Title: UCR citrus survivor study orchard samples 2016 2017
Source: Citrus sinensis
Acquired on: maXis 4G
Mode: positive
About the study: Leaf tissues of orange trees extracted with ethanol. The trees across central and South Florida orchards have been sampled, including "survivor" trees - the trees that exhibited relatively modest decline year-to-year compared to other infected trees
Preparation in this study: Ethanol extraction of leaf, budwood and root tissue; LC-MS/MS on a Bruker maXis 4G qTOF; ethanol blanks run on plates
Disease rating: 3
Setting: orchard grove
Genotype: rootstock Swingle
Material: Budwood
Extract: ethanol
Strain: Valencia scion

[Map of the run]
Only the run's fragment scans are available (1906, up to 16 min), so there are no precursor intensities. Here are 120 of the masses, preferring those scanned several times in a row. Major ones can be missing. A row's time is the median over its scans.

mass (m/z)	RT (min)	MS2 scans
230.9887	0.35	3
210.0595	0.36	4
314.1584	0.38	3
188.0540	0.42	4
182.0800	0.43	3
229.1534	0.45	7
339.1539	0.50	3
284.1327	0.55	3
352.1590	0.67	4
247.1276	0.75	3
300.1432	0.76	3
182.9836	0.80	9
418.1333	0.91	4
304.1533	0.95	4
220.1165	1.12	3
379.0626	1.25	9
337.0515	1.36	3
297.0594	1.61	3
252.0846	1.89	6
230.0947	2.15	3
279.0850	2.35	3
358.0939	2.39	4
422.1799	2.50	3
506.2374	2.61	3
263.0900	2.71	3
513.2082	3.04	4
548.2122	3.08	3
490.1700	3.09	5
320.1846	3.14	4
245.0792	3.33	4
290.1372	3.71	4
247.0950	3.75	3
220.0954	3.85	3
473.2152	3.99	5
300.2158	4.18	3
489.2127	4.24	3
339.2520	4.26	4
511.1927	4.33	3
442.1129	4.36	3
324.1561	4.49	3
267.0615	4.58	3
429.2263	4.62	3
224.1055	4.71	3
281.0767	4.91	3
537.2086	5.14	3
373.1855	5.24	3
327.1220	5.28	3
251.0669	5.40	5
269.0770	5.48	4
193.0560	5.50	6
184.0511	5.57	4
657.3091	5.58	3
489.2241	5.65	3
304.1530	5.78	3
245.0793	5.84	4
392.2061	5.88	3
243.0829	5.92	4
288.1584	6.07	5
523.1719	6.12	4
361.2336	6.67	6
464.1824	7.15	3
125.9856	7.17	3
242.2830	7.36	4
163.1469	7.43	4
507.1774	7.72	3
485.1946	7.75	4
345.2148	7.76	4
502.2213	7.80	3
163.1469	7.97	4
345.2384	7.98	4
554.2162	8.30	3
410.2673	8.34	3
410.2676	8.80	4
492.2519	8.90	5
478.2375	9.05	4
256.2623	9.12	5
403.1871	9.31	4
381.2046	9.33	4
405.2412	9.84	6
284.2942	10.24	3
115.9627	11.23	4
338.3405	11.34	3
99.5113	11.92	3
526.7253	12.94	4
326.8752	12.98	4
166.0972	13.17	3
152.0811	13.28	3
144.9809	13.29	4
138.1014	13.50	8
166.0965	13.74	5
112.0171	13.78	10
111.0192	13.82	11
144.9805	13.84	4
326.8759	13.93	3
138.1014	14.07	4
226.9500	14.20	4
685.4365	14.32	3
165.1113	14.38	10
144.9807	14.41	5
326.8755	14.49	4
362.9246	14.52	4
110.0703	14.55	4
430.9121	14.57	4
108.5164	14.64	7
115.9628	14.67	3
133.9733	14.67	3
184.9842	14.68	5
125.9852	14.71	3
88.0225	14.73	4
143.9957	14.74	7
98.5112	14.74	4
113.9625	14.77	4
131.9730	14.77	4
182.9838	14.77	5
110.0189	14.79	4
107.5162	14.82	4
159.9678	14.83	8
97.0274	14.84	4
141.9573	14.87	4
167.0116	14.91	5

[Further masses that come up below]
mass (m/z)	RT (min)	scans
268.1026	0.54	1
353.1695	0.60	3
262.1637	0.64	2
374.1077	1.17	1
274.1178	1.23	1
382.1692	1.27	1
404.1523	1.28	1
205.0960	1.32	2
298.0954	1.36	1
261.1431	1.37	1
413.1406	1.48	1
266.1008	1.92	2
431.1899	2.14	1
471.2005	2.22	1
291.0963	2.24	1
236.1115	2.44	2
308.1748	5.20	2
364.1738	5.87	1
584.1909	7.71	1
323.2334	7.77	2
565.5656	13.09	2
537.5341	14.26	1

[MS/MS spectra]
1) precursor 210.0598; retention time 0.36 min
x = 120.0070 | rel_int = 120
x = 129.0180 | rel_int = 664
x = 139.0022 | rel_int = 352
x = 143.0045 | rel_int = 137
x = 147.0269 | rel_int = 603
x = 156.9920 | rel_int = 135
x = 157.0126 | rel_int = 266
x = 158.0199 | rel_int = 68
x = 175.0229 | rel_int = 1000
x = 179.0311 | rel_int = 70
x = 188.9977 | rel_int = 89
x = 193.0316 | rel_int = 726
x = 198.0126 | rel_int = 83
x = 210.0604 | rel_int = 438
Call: Likely Citric acid, O=C(O)CC(O)(CC(=O)O)C(=O)O (C6H8O7, [M+NH4]+). (p = 0.78). Class: Carboxylic acids and derivatives.
Ranked candidates for C6H8O7 [M+NH4]+: Citric acid, O=C(O)CC(O)(CC(=O)O)C(=O)O: 0.78; Isocitric acid, O=C(O)CC(C(=O)O)C(O)C(=O)O: 0.03; something else: 0.19
Assigned peaks: 129.0180: C5H5O4+; 147.0269: C5H7O5+; 157.0126: C6H5O5+; 175.0229: C6H7O6+; 193.0316: C6H9O7+; 210.0604: C6H12NO7+ (precursor)

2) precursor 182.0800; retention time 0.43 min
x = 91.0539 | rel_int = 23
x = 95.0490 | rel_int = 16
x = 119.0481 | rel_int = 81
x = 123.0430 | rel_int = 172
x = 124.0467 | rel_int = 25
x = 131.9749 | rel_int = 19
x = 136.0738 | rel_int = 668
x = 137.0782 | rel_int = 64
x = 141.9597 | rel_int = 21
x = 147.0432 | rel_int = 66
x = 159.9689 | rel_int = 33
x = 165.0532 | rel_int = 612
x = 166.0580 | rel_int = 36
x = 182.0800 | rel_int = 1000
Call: Neutral formula C9H11NO3 ([M+H]+); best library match Tyrosine, SMILES NC(Cc1ccc(O)cc1)C(=O)O. Belongs to Organic acids and derivatives > Carboxylic acids and derivatives.
Assigned peaks: 119.0481: C8H7O+; 123.0430: C7H7O2+; 136.0738: C8H10NO+; 147.0432: C9H7O2+; 165.0532: C9H9O3+; 182.0800: C9H12NO3+ (precursor)

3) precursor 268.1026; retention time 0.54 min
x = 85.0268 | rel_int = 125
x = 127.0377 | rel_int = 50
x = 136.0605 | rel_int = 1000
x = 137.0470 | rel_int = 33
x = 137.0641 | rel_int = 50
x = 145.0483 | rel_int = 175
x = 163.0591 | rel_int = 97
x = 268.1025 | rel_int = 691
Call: [M+H]+ of C10H13N5O4; best candidate, uncertain: Adenosine, Nc1ncnc2c1ncn2C1OC(CO)C(O)C1O. (p = 0.52).
Ranked candidates for C10H13N5O4 [M+H]+: Adenosine, Nc1ncnc2c1ncn2C1OC(CO)C(O)C1O: 0.52; something else: 0.48
Assigned peaks: 85.0268: C4H5O2+; 127.0377: C6H7O3+; 136.0605: C5H6N5+; 163.0591: C7H7N4O+; 268.1025: C10H14N5O4+ (precursor)

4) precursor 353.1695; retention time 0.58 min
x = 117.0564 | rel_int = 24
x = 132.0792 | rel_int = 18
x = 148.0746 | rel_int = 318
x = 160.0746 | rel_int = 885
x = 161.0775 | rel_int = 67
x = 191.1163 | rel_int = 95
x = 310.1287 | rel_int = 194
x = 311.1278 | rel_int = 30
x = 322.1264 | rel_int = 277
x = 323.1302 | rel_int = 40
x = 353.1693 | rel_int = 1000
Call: Tentatively CNCCc1c[nH]c2ccc(OC3OC(CO)C(O)C(O)C3O)cc12 or a related isomer (C17H24N2O6, [M+H]+). (p = 0.64). Class: Organooxygen compounds.
Assigned peaks: 148.0746: C9H10NO+; 160.0746: C10H10NO+; 191.1163: C11H15N2O+; 310.1287: C15H20NO6+; 322.1264: C16H20NO6+; 353.1693: C17H25N2O6+ (precursor)

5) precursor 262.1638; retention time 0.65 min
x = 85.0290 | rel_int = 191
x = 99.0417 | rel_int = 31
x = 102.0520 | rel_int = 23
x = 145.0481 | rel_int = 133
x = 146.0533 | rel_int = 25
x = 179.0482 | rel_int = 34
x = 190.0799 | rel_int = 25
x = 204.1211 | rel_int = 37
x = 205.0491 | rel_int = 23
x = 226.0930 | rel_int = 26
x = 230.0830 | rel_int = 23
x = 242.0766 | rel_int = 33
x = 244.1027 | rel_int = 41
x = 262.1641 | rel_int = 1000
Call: Level 3: CAR 5:0;O | C12H23NO5 | [M+H]+. The places of the oxygens and of any double bond are not determined.
Assigned peaks: 85.0290: C4H5O2+; 145.0481: C6H9O4+; 204.1211: C9H18NO4+; 262.1641: C12H24NO5+ (precursor)

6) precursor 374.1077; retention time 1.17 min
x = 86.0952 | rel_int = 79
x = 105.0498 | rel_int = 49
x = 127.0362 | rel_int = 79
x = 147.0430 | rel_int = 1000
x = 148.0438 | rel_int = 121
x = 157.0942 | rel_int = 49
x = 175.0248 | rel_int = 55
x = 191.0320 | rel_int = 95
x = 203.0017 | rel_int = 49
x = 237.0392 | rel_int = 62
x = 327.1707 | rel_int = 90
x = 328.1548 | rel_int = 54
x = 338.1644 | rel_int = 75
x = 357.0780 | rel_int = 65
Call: [M+NH4]+ of C15H16O10; probably Coumaroyl + C6H9O8, O=C(C=Cc1ccc(O)cc1)OC(C(=O)O)C(O)C(O)C(O)C(=O)O or a near isomer. A better scan would help confirm this. (p = 0.70).
Ranked candidates for C15H16O10 [M+NH4]+: Coumaroyl + C6H9O8, O=C(C=Cc1ccc(O)cc1)OC(C(=O)O)C(O)C(O)C(O)C(=O)O: 0.41; O=C(C=Cc1ccc(OC(=O)C(O)CO)cc1)OOC(=O)C(O)CO: 0.03; something else: 0.56
Assigned peaks: 147.0430: C9H7O2+; 191.0320: C10H7O4+; 237.0392: C11H9O6+; 357.0780: C15H17O10+

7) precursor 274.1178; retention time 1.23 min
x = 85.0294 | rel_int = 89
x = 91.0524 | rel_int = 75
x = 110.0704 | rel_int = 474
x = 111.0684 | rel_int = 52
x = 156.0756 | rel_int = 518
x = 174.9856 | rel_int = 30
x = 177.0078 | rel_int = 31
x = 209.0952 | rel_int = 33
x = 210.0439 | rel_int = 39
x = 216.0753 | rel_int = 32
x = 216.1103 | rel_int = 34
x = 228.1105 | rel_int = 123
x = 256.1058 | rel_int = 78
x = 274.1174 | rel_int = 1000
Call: Likely O=C(Cc1ccccc1)NC(Cc1cnc[nH]1)C(=O)O (C14H15N3O3, [M+H]+). (p = 0.75). Class: Carboxylic acids and derivatives.
Ranked candidates for C14H15N3O3 [M+H]+: O=C(Cc1ccccc1)NC(Cc1cnc[nH]1)C(=O)O: 0.75; NC(Cc1cnc[nH]1)C(=O)OC(=O)Cc1ccccc1: 0.06; something else: 0.19
Assigned peaks: 91.0524: C7H7+ benzyl/tropylium; 110.0704: C5H8N3+ histidine immonium; 156.0756: C6H10N3O2+ from *NC(Cc1cnc[nH]1)C(=O)O; 216.0753: C11H10N3O2+; 216.1103: C12H14N3O+; 228.1105: C13H14N3O+; 256.1058: C14H14N3O2+; 274.1174: C14H16N3O3+ (precursor)

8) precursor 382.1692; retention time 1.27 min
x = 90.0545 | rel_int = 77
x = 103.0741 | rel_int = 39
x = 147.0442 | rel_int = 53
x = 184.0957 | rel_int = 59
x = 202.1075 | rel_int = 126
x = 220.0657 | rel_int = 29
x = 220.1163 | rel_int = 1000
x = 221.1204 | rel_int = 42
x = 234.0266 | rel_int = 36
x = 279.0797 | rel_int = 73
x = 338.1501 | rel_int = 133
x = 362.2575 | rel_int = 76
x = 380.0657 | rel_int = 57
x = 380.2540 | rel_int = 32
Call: Tentatively CC(C)(COC1OC(CO)C(O)C(O)C1O)C(O)C(=O)NCCC(=O)O or a related isomer (C15H27NO10, [M+H]+). (p = 0.52). Class: Fatty Acyls. A better scan would help confirm this.
Ranked candidates for C15H27NO10 [M+H]+: CC(C)(COC1OC(CO)C(O)C(O)C1O)C(O)C(=O)NCCC(=O)O: 0.21; something else: 0.79
Assigned peaks: 90.0545: C3H8NO2+; 147.0442: C9H7O2+; 184.0957: C9H14NO3+; 202.1075: C9H16NO4+; 220.1163: C9H18NO5+

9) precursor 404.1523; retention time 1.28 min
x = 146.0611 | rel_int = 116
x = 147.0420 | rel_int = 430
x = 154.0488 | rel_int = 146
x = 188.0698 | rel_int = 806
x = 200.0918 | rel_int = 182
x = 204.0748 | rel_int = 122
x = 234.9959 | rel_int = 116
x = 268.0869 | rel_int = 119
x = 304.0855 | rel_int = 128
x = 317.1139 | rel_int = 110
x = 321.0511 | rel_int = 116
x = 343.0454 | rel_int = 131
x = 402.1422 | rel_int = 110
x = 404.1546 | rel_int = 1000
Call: Comes out with scan 8, and together they fit one molecule, C15H27NO10, as [M+H]+ there and [M+Na]+ here. From this scan alone: Tentatively Zeatin-o-glucoside, CC(=CCNc1ncnc2nc[nH]c12)COC1OC(CO)C(O)C(O)C1O or a related isomer (C16H23N5O6, [M+Na]+). This ion alone may not settle the call. (p = 0.57).
Assigned peaks: 147.0420: C9H7O2+; 154.0488: C7H8NO3+; 188.0698: C11H10NO2+; 204.0748: C10H10N3O2+; 268.0869: C9H15N3NaO5+; 304.0855: C12H15N3NaO5+; 404.1546: C16H23N5NaO6+ (precursor)

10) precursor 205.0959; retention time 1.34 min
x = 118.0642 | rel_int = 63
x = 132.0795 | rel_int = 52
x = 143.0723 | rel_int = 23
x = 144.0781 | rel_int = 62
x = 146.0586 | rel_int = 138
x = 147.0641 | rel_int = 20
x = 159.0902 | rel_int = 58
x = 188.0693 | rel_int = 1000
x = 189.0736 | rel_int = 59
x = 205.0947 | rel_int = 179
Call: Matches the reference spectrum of Tryptophan. Formula C11H12N2O2, ion [M+H]+, structure NC(Cc1c[nH]c2ccccc12)C(=O)O. The isomer O=C(O)CNCc1c[nH]c2ccccc12 fits about as well. Class: Organoheterocyclic compounds / Indoles and derivatives.
Assigned peaks: 118.0642: C8H8N+; 132.0795: C9H10N+; 146.0586: C9H8NO+; 159.0902: C10H11N2+; 188.0693: C11H10NO2+; 205.0947: C11H13N2O2+ (precursor)

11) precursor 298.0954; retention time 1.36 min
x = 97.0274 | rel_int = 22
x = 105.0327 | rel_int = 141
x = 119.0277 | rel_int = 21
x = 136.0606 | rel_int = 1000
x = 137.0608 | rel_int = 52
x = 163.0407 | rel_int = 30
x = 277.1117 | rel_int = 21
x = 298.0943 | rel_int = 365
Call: Likely 5'-methylthioadenosine, CSCC1OC(n2cnc3c(N)ncnc32)C(O)C1O (C11H15N5O3S, [M+H]+). (p = 0.77).
Ranked candidates for C11H15N5O3S [M+H]+: 5'-methylthioadenosine, CSCC1OC(n2cnc3c(N)ncnc32)C(O)C1O: 0.77; something else: 0.23
Assigned peaks: 105.0327: C7H5O+; 136.0606: C5H6N5+ protonated adenine; 298.0943: C11H16N5O3S+ (precursor)

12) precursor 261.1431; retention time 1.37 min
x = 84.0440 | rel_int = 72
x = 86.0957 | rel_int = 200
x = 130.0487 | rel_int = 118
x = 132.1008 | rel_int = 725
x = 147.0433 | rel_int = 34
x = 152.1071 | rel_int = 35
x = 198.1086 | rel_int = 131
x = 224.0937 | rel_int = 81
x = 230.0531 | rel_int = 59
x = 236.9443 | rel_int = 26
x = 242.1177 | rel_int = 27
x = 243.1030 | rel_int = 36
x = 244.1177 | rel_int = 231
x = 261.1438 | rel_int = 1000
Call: Level 3: C11H20N2O5 | [M+H]+ | gamma-Glutamylleucine or isomer | CC(C)CC(NC(=O)CCC(N)C(=O)O)C(=O)O. (Organic acids and derivatives > Carboxylic acids and derivatives).
Assigned peaks: 84.0440: C4H6NO+; 86.0957: C5H12N+; 130.0487: C5H8NO3+; 132.1008: C6H14NO2+; 152.1071: C9H14NO+; 244.1177: C11H18NO5+; 261.1438: C11H21N2O5+ (precursor)

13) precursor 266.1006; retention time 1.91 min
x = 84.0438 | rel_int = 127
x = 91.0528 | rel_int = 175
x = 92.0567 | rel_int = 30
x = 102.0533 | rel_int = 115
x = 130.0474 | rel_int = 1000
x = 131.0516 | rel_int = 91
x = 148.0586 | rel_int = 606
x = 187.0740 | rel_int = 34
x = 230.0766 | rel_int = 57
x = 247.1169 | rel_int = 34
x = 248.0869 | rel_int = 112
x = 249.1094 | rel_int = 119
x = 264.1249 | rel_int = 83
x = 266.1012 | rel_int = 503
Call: Likely N-Phenylacetylglutamic acid, O=C(O)CCC(NC(=O)Cc1ccccc1)C(=O)O (C13H15NO5, [M+H]+).

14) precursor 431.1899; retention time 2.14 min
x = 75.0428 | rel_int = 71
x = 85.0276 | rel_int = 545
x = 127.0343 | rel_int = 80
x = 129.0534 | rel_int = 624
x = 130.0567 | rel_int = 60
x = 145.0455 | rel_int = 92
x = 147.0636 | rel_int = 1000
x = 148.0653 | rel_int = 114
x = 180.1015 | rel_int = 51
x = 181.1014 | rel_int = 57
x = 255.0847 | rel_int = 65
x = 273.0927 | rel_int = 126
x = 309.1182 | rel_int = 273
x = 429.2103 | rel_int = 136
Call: [M+H]+ of C20H30O10; probably 2-Phenylethyl D-rutinoside, CC1OC(OCC2OC(OCCc3ccccc3)C(O)C(O)C2O)C(O)C(O)C1O or a near isomer. (p = 0.71). Class: Organooxygen compounds.
Ranked candidates for C20H30O10 [M+H]+: 2-Phenylethyl D-rutinoside, CC1OC(OCC2OC(OCCc3ccccc3)C(O)C(O)C2O)C(O)C(O)C1O: 0.18; something else: 0.82
Assigned peaks: 75.0428: C3H7O2+; 85.0276: C4H5O2+; 129.0534: C6H9O3+; 147.0636: C6H11O4+; 181.1014: C14H13+; 255.0847: C12H15O6+; 273.0927: C12H17O7+; 309.1182: C12H21O9+

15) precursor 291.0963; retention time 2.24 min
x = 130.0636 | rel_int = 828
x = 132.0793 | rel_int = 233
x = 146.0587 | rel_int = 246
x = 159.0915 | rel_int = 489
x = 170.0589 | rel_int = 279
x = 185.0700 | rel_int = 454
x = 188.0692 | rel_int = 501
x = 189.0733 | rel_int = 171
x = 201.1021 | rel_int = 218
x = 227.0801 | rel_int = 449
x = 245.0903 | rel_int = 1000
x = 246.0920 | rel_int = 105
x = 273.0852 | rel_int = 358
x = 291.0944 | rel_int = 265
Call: [M+H]+ of C14H14N2O5; best candidate, uncertain: Malonyltryptophan, O=C(O)CC(=O)NC(Cc1c[nH]c2ccccc12)C(=O)O. (p = 0.65). Class: Carboxylic acids and derivatives.
Ranked candidates for C14H14N2O5 [M+H]+: Malonyltryptophan, O=C(O)CC(=O)NC(Cc1c[nH]c2ccccc12)C(=O)O: 0.65; something else: 0.35
Assigned peaks: 130.0636: C9H8N+; 132.0793: C9H10N+; 146.0587: C9H8NO+; 159.0915: C10H11N2+; 170.0589: C11H8NO+; 185.0700: C11H9N2O+; 188.0692: C11H10NO2+; 201.1021: C12H13N2O+; 227.0801: C13H11N2O2+; 245.0903: C13H13N2O3+; 273.0852: C14H13N2O4+; 291.0944: C14H15N2O5+ (precursor)

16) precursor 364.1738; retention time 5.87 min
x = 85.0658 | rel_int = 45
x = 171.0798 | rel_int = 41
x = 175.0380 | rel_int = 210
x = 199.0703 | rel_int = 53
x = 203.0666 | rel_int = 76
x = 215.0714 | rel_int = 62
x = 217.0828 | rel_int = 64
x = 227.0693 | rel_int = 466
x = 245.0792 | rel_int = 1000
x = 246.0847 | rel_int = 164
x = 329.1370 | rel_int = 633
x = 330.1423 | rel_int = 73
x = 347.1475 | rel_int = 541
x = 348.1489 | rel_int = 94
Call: Tentatively CC(C)CC(=O)OC1C(O)c2c(ccc3ccc(=O)oc23)OC1(C)C or a related isomer (C19H22O6, [M+NH4]+). (p = 0.51). Class: Coumarins and derivatives.
Ranked candidates for C19H22O6 [M+NH4]+: CC(C)CC(=O)OC1C(O)c2c(ccc3ccc(=O)oc23)OC1(C)C: 0.34; CC(C)CC(=O)OC1c2c(ccc3ccc(=O)oc23)OC(C)(C)C1O: 0.08; CCC(C)C(=O)OC1C(O)c2c(ccc3ccc(=O)oc23)OC1(C)C: 0.06; CCC(C)C(=O)OC1c2c(ccc3ccc(=O)oc23)OC(C)(C)C1O: 0.03; something else: 0.49
Assigned peaks: 171.0798: C12H11O+; 175.0380: C10H7O3+; 217.0828: C13H13O3+; 245.0792: C14H13O4+; 329.1370: C19H21O5+; 347.1475: C19H23O6+

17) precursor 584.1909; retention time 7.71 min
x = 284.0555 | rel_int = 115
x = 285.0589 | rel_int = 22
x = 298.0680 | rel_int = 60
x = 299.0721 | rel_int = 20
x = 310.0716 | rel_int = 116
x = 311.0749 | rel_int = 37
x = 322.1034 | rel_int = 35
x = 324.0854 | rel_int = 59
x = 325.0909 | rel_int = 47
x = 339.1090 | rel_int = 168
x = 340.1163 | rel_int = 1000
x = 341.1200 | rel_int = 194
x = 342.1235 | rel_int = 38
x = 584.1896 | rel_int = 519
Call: Tentatively Cn1c2c(OC3c4c(ccc5ccc(=O)oc45)OC(C)(C)C3O)c(O)ccc2c(=O)c2c(O)cc3c(c21)C=CC(C)(C)O3 or a related isomer (C33H29NO9, [M+H]+). (p = 0.52). Class: Quinolines and derivatives.
Ranked candidates for C33H29NO9 [M+H]+: Cn1c2c(OC3c4c(ccc5ccc(=O)oc45)OC(C)(C)C3O)c(O)ccc2c(=O)c2c(O)cc3c(c21)C=CC(C)(C)O3: 0.41; something else: 0.59
Assigned peaks: 284.0555: C15H10NO5+; 298.0680: C16H12NO5+; 324.0854: C18H14NO5+; 325.0909: C15H17O8+; 340.1163: C19H18NO5+; 584.1896: C33H30NO9+ (precursor)

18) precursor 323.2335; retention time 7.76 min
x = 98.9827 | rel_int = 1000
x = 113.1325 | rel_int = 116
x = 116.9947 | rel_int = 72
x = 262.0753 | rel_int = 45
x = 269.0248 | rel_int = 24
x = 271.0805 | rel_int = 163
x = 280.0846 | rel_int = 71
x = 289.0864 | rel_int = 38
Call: [M+H]+ of C16H35O4P; best candidate, uncertain: Bis(2-ethylhexyl) phosphate, CCCCC(CC)COP(=O)(O)OCC(CC)CCCC. (p = 0.60). Class: Organic phosphoric acids and derivatives.
Ranked candidates for C16H35O4P [M+H]+: Bis(2-ethylhexyl) phosphate, CCCCC(CC)COP(=O)(O)OCC(CC)CCCC: 0.60; something else: 0.40
Assigned peaks: 98.9827: H4O4P+; 113.1325: C8H17+

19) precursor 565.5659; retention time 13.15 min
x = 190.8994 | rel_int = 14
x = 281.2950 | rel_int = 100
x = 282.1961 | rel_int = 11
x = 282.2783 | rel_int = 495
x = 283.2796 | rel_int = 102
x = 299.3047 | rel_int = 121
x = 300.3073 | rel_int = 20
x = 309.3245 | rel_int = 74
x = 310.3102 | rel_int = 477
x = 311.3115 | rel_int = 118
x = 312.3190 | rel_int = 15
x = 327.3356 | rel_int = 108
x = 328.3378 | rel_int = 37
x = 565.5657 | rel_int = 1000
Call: [M+H]+ of C36H72N2O2; probably N-[2-(hexadecanoylamino)ethyl]octadecanamide, CCCCCCCCCCCCCCCCCC(=O)NCCNC(=O)CCCCCCCCCCCCCCC or a near isomer. (p = 0.73). Class: Fatty Acyls.
Assigned peaks: 281.2950: C18H37N2+; 282.2783: C18H36NO+; 299.3047: C18H39N2O+; 309.3245: C20H41N2+; 310.3102: C20H40NO+; 327.3356: C20H43N2O+; 565.5657: C36H73N2O2+ (precursor)

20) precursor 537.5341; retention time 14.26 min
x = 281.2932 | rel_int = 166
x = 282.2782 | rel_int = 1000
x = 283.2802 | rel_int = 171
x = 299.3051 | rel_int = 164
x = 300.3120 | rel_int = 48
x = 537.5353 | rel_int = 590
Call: Tentatively N-[2-(hexadecanoylamino)ethyl]hexadecanamide, CCCCCCCCCCCCCCCC(=O)NCCNC(=O)CCCCCCCCCCCCCCC or a related isomer (C34H68N2O2, [M+H]+). (p = 0.68). Class: Fatty Acyls.
Assigned peaks: 281.2932: C18H37N2+; 282.2782: C18H36NO+; 299.3051: C18H39N2O+; 537.5353: C34H69N2O2+ (precursor)

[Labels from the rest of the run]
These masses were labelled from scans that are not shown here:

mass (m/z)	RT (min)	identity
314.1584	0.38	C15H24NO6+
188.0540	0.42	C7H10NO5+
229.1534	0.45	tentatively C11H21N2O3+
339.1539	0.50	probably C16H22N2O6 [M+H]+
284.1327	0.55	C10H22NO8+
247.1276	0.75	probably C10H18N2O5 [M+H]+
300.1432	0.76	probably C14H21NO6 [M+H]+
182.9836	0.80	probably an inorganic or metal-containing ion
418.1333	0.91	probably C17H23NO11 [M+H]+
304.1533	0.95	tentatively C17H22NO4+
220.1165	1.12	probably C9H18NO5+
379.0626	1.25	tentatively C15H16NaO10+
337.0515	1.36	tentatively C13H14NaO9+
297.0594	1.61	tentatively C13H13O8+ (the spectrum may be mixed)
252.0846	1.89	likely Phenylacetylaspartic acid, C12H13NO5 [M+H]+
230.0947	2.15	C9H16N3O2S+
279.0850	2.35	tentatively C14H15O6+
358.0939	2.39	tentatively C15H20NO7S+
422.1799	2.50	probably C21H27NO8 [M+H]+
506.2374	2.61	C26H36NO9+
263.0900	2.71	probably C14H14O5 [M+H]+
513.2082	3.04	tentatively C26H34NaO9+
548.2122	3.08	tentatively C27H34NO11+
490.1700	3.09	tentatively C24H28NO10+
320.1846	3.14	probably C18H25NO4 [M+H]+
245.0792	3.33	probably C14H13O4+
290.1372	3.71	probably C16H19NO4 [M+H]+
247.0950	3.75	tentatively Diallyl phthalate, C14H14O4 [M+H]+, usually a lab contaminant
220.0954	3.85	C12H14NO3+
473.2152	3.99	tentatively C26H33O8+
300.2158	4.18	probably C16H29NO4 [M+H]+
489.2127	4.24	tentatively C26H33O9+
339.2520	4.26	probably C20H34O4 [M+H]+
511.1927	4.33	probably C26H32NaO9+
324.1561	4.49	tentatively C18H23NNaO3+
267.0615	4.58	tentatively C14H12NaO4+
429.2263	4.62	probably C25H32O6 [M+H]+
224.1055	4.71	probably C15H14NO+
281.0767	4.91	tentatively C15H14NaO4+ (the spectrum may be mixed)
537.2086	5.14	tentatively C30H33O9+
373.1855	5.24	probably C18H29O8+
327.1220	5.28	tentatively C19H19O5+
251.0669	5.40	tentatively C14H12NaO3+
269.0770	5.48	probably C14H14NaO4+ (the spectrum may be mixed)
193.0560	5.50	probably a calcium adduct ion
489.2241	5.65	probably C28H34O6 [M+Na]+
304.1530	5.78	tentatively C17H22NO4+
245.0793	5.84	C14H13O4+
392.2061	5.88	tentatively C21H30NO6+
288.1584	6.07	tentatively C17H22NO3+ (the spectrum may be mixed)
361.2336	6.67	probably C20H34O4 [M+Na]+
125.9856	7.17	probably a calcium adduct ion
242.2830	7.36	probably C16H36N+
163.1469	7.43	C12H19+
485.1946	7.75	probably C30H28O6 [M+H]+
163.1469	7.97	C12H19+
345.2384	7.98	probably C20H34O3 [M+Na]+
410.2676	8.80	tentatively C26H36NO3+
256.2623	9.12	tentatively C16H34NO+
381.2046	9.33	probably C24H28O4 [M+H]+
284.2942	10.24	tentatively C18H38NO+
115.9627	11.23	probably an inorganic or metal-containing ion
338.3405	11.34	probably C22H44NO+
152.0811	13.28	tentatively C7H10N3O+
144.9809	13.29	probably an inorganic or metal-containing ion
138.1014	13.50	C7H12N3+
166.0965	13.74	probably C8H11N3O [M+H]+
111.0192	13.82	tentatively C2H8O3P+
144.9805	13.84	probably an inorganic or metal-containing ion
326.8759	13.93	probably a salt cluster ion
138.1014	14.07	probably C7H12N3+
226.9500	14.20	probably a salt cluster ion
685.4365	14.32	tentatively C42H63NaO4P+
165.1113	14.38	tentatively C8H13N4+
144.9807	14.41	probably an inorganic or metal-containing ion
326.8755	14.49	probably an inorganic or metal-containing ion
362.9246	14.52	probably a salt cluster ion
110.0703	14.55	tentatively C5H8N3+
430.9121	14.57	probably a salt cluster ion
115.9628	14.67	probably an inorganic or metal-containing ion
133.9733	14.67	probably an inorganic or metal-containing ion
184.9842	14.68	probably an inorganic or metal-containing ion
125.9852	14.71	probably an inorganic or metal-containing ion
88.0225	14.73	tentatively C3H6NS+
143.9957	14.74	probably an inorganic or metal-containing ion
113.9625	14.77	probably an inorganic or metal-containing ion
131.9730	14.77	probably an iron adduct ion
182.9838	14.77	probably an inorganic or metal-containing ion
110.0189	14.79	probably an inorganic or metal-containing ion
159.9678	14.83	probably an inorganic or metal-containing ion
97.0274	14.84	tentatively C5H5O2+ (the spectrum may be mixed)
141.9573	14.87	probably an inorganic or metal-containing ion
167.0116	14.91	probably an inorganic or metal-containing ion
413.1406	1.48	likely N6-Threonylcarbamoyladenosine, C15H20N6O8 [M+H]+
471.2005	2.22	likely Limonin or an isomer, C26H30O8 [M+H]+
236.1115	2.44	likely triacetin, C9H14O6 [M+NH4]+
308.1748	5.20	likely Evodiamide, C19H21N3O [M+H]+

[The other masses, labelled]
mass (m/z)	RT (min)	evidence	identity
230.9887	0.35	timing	probably [M+K]+ of the molecule that gives 210.0595 (likely Citric acid)
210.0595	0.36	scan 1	likely Citric acid, C6H8O7 [M+NH4]+
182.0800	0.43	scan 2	putatively Tyrosine, C9H11NO3 [M+H]+
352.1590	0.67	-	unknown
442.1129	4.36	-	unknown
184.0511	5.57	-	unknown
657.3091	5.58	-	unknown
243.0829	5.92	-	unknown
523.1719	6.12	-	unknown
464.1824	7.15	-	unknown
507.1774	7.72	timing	probably [M+Na]+ of the molecule that gives 485.1946 (C30H28O6)
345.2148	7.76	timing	probably [M+Na]+ of the molecule that gives 323.2334 (tentatively Bis(2-ethylhexyl) phosphate), usually a lab contaminant
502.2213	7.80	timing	probably [M+NH4]+ of the molecule that gives 485.1946 (C30H28O6)
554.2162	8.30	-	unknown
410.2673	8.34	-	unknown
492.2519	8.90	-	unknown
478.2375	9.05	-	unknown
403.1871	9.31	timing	probably [M+Na]+ of the molecule that gives 381.2046 (C24H28O4)
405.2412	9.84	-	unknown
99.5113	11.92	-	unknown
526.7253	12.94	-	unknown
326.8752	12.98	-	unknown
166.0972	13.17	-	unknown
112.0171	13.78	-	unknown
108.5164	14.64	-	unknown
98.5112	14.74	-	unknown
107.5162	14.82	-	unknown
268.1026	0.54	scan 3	tentatively Adenosine, C10H13N5O4 [M+H]+
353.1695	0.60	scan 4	tentatively CNCCc1c[nH]c2ccc(OC3OC(CO)C(O)C(O)C3O)cc12 or an isomer, C17H24N2O6 [M+H]+
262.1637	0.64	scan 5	CAR 5:0;O, C12H23NO5 [M+H]+
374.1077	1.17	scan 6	likely Coumaroyl + C6H9O8 or an isomer, C15H16O10 [M+NH4]+
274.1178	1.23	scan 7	likely O=C(Cc1ccccc1)NC(Cc1cnc[nH]1)C(=O)O, C14H15N3O3 [M+H]+
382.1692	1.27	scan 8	tentatively CC(C)(COC1OC(CO)C(O)C(O)C1O)C(O)C(=O)NCCC(=O)O or an isomer, C15H27NO10 [M+H]+
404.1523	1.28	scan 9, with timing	tentatively Zeatin-o-glucoside or an isomer, C16H23N5O6 [M+Na]+, though it may just be [M+Na]+ of the molecule that gives 382.1692 (C15H27NO10)
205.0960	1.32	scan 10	putatively Tryptophan or an isomer, C11H12N2O2 [M+H]+
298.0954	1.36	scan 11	likely 5'-methylthioadenosine, C11H15N5O3S [M+H]+
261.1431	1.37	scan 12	tentatively gamma-Glutamylleucine or an isomer, C11H20N2O5 [M+H]+
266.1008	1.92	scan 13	likely N-Phenylacetylglutamic acid, C13H15NO5 [M+H]+
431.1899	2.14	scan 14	likely 2-Phenylethyl D-rutinoside or an isomer, C20H30O10 [M+H]+
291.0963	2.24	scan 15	tentatively Malonyltryptophan, C14H14N2O5 [M+H]+
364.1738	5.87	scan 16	tentatively CC(C)CC(=O)OC1C(O)c2c(ccc3ccc(=O)oc23)OC1(C)C or an isomer, C19H22O6 [M+NH4]+
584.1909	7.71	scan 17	tentatively Cn1c2c(OC3c4c(ccc5ccc(=O)oc45)OC(C)(C)C3O)c(O)ccc2c(=O)c2c(O)cc3c(c21)C=CC(C)(C)O3 or an isomer, C33H29NO9 [M+H]+
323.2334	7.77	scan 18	tentatively Bis(2-ethylhexyl) phosphate, C16H35O4P [M+H]+, usually a lab contaminant
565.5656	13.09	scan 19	likely N-[2-(hexadecanoylamino)ethyl]octadecanamide or an isomer, C36H72N2O2 [M+H]+, usually a lab contaminant
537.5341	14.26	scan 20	tentatively N-[2-(hexadecanoylamino)ethyl]hexadecanamide or an isomer, C34H68N2O2 [M+H]+, usually a lab contaminant

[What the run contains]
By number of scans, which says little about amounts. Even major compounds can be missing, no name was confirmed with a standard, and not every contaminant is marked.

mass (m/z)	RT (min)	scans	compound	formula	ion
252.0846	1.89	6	likely Phenylacetylaspartic acid	C12H13NO5	[M+H]+
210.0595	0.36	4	likely Citric acid	C6H8O7	[M+NH4]+
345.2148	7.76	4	tentatively Bis(2-ethylhexyl) phosphate, usually a lab contaminant	C16H35O4P	probably [M+Na]+
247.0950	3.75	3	tentatively Diallyl phthalate, usually a lab contaminant	C14H14O4	[M+H]+
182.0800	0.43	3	putatively Tyrosine	C9H11NO3	[M+H]+
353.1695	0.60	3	tentatively CNCCc1c[nH]c2ccc(OC3OC(CO)C(O)C(O)C3O)cc12 or an isomer	C17H24N2O6	[M+H]+
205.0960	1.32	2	putatively Tryptophan or an isomer	C11H12N2O2	[M+H]+
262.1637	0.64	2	CAR 5:0;O	C12H23NO5	[M+H]+
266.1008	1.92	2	likely N-Phenylacetylglutamic acid	C13H15NO5	[M+H]+
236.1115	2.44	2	likely triacetin	C9H14O6	[M+NH4]+
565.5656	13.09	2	likely N-[2-(hexadecanoylamino)ethyl]octadecanamide or an isomer, usually a lab contaminant	C36H72N2O2	[M+H]+
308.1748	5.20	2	likely Evodiamide	C19H21N3O	[M+H]+
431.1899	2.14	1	likely 2-Phenylethyl D-rutinoside or an isomer	C20H30O10	[M+H]+
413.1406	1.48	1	likely N6-Threonylcarbamoyladenosine	C15H20N6O8	[M+H]+
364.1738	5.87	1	tentatively CC(C)CC(=O)OC1C(O)c2c(ccc3ccc(=O)oc23)OC1(C)C or an isomer	C19H22O6	[M+NH4]+
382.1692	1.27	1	tentatively CC(C)(COC1OC(CO)C(O)C(O)C1O)C(O)C(=O)NCCC(=O)O or an isomer	C15H27NO10	[M+H]+
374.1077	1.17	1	likely Coumaroyl + C6H9O8 or an isomer	C15H16O10	[M+NH4]+
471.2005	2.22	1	likely Limonin or an isomer	C26H30O8	[M+H]+
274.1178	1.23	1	likely O=C(Cc1ccccc1)NC(Cc1cnc[nH]1)C(=O)O	C14H15N3O3	[M+H]+
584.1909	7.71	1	tentatively Cn1c2c(OC3c4c(ccc5ccc(=O)oc45)OC(C)(C)C3O)c(O)ccc2c(=O)c2c(O)cc3c(c21)C=CC(C)(C)O3 or an isomer	C33H29NO9	[M+H]+
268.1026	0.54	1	tentatively Adenosine	C10H13N5O4	[M+H]+
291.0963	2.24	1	tentatively Malonyltryptophan	C14H14N2O5	[M+H]+
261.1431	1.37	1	tentatively gamma-Glutamylleucine or an isomer	C11H20N2O5	[M+H]+
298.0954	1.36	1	likely 5'-methylthioadenosine	C11H15N5O3S	[M+H]+
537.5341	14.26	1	tentatively N-[2-(hexadecanoylamino)ethyl]hexadecanamide or an isomer, usually a lab contaminant	C34H68N2O2	[M+H]+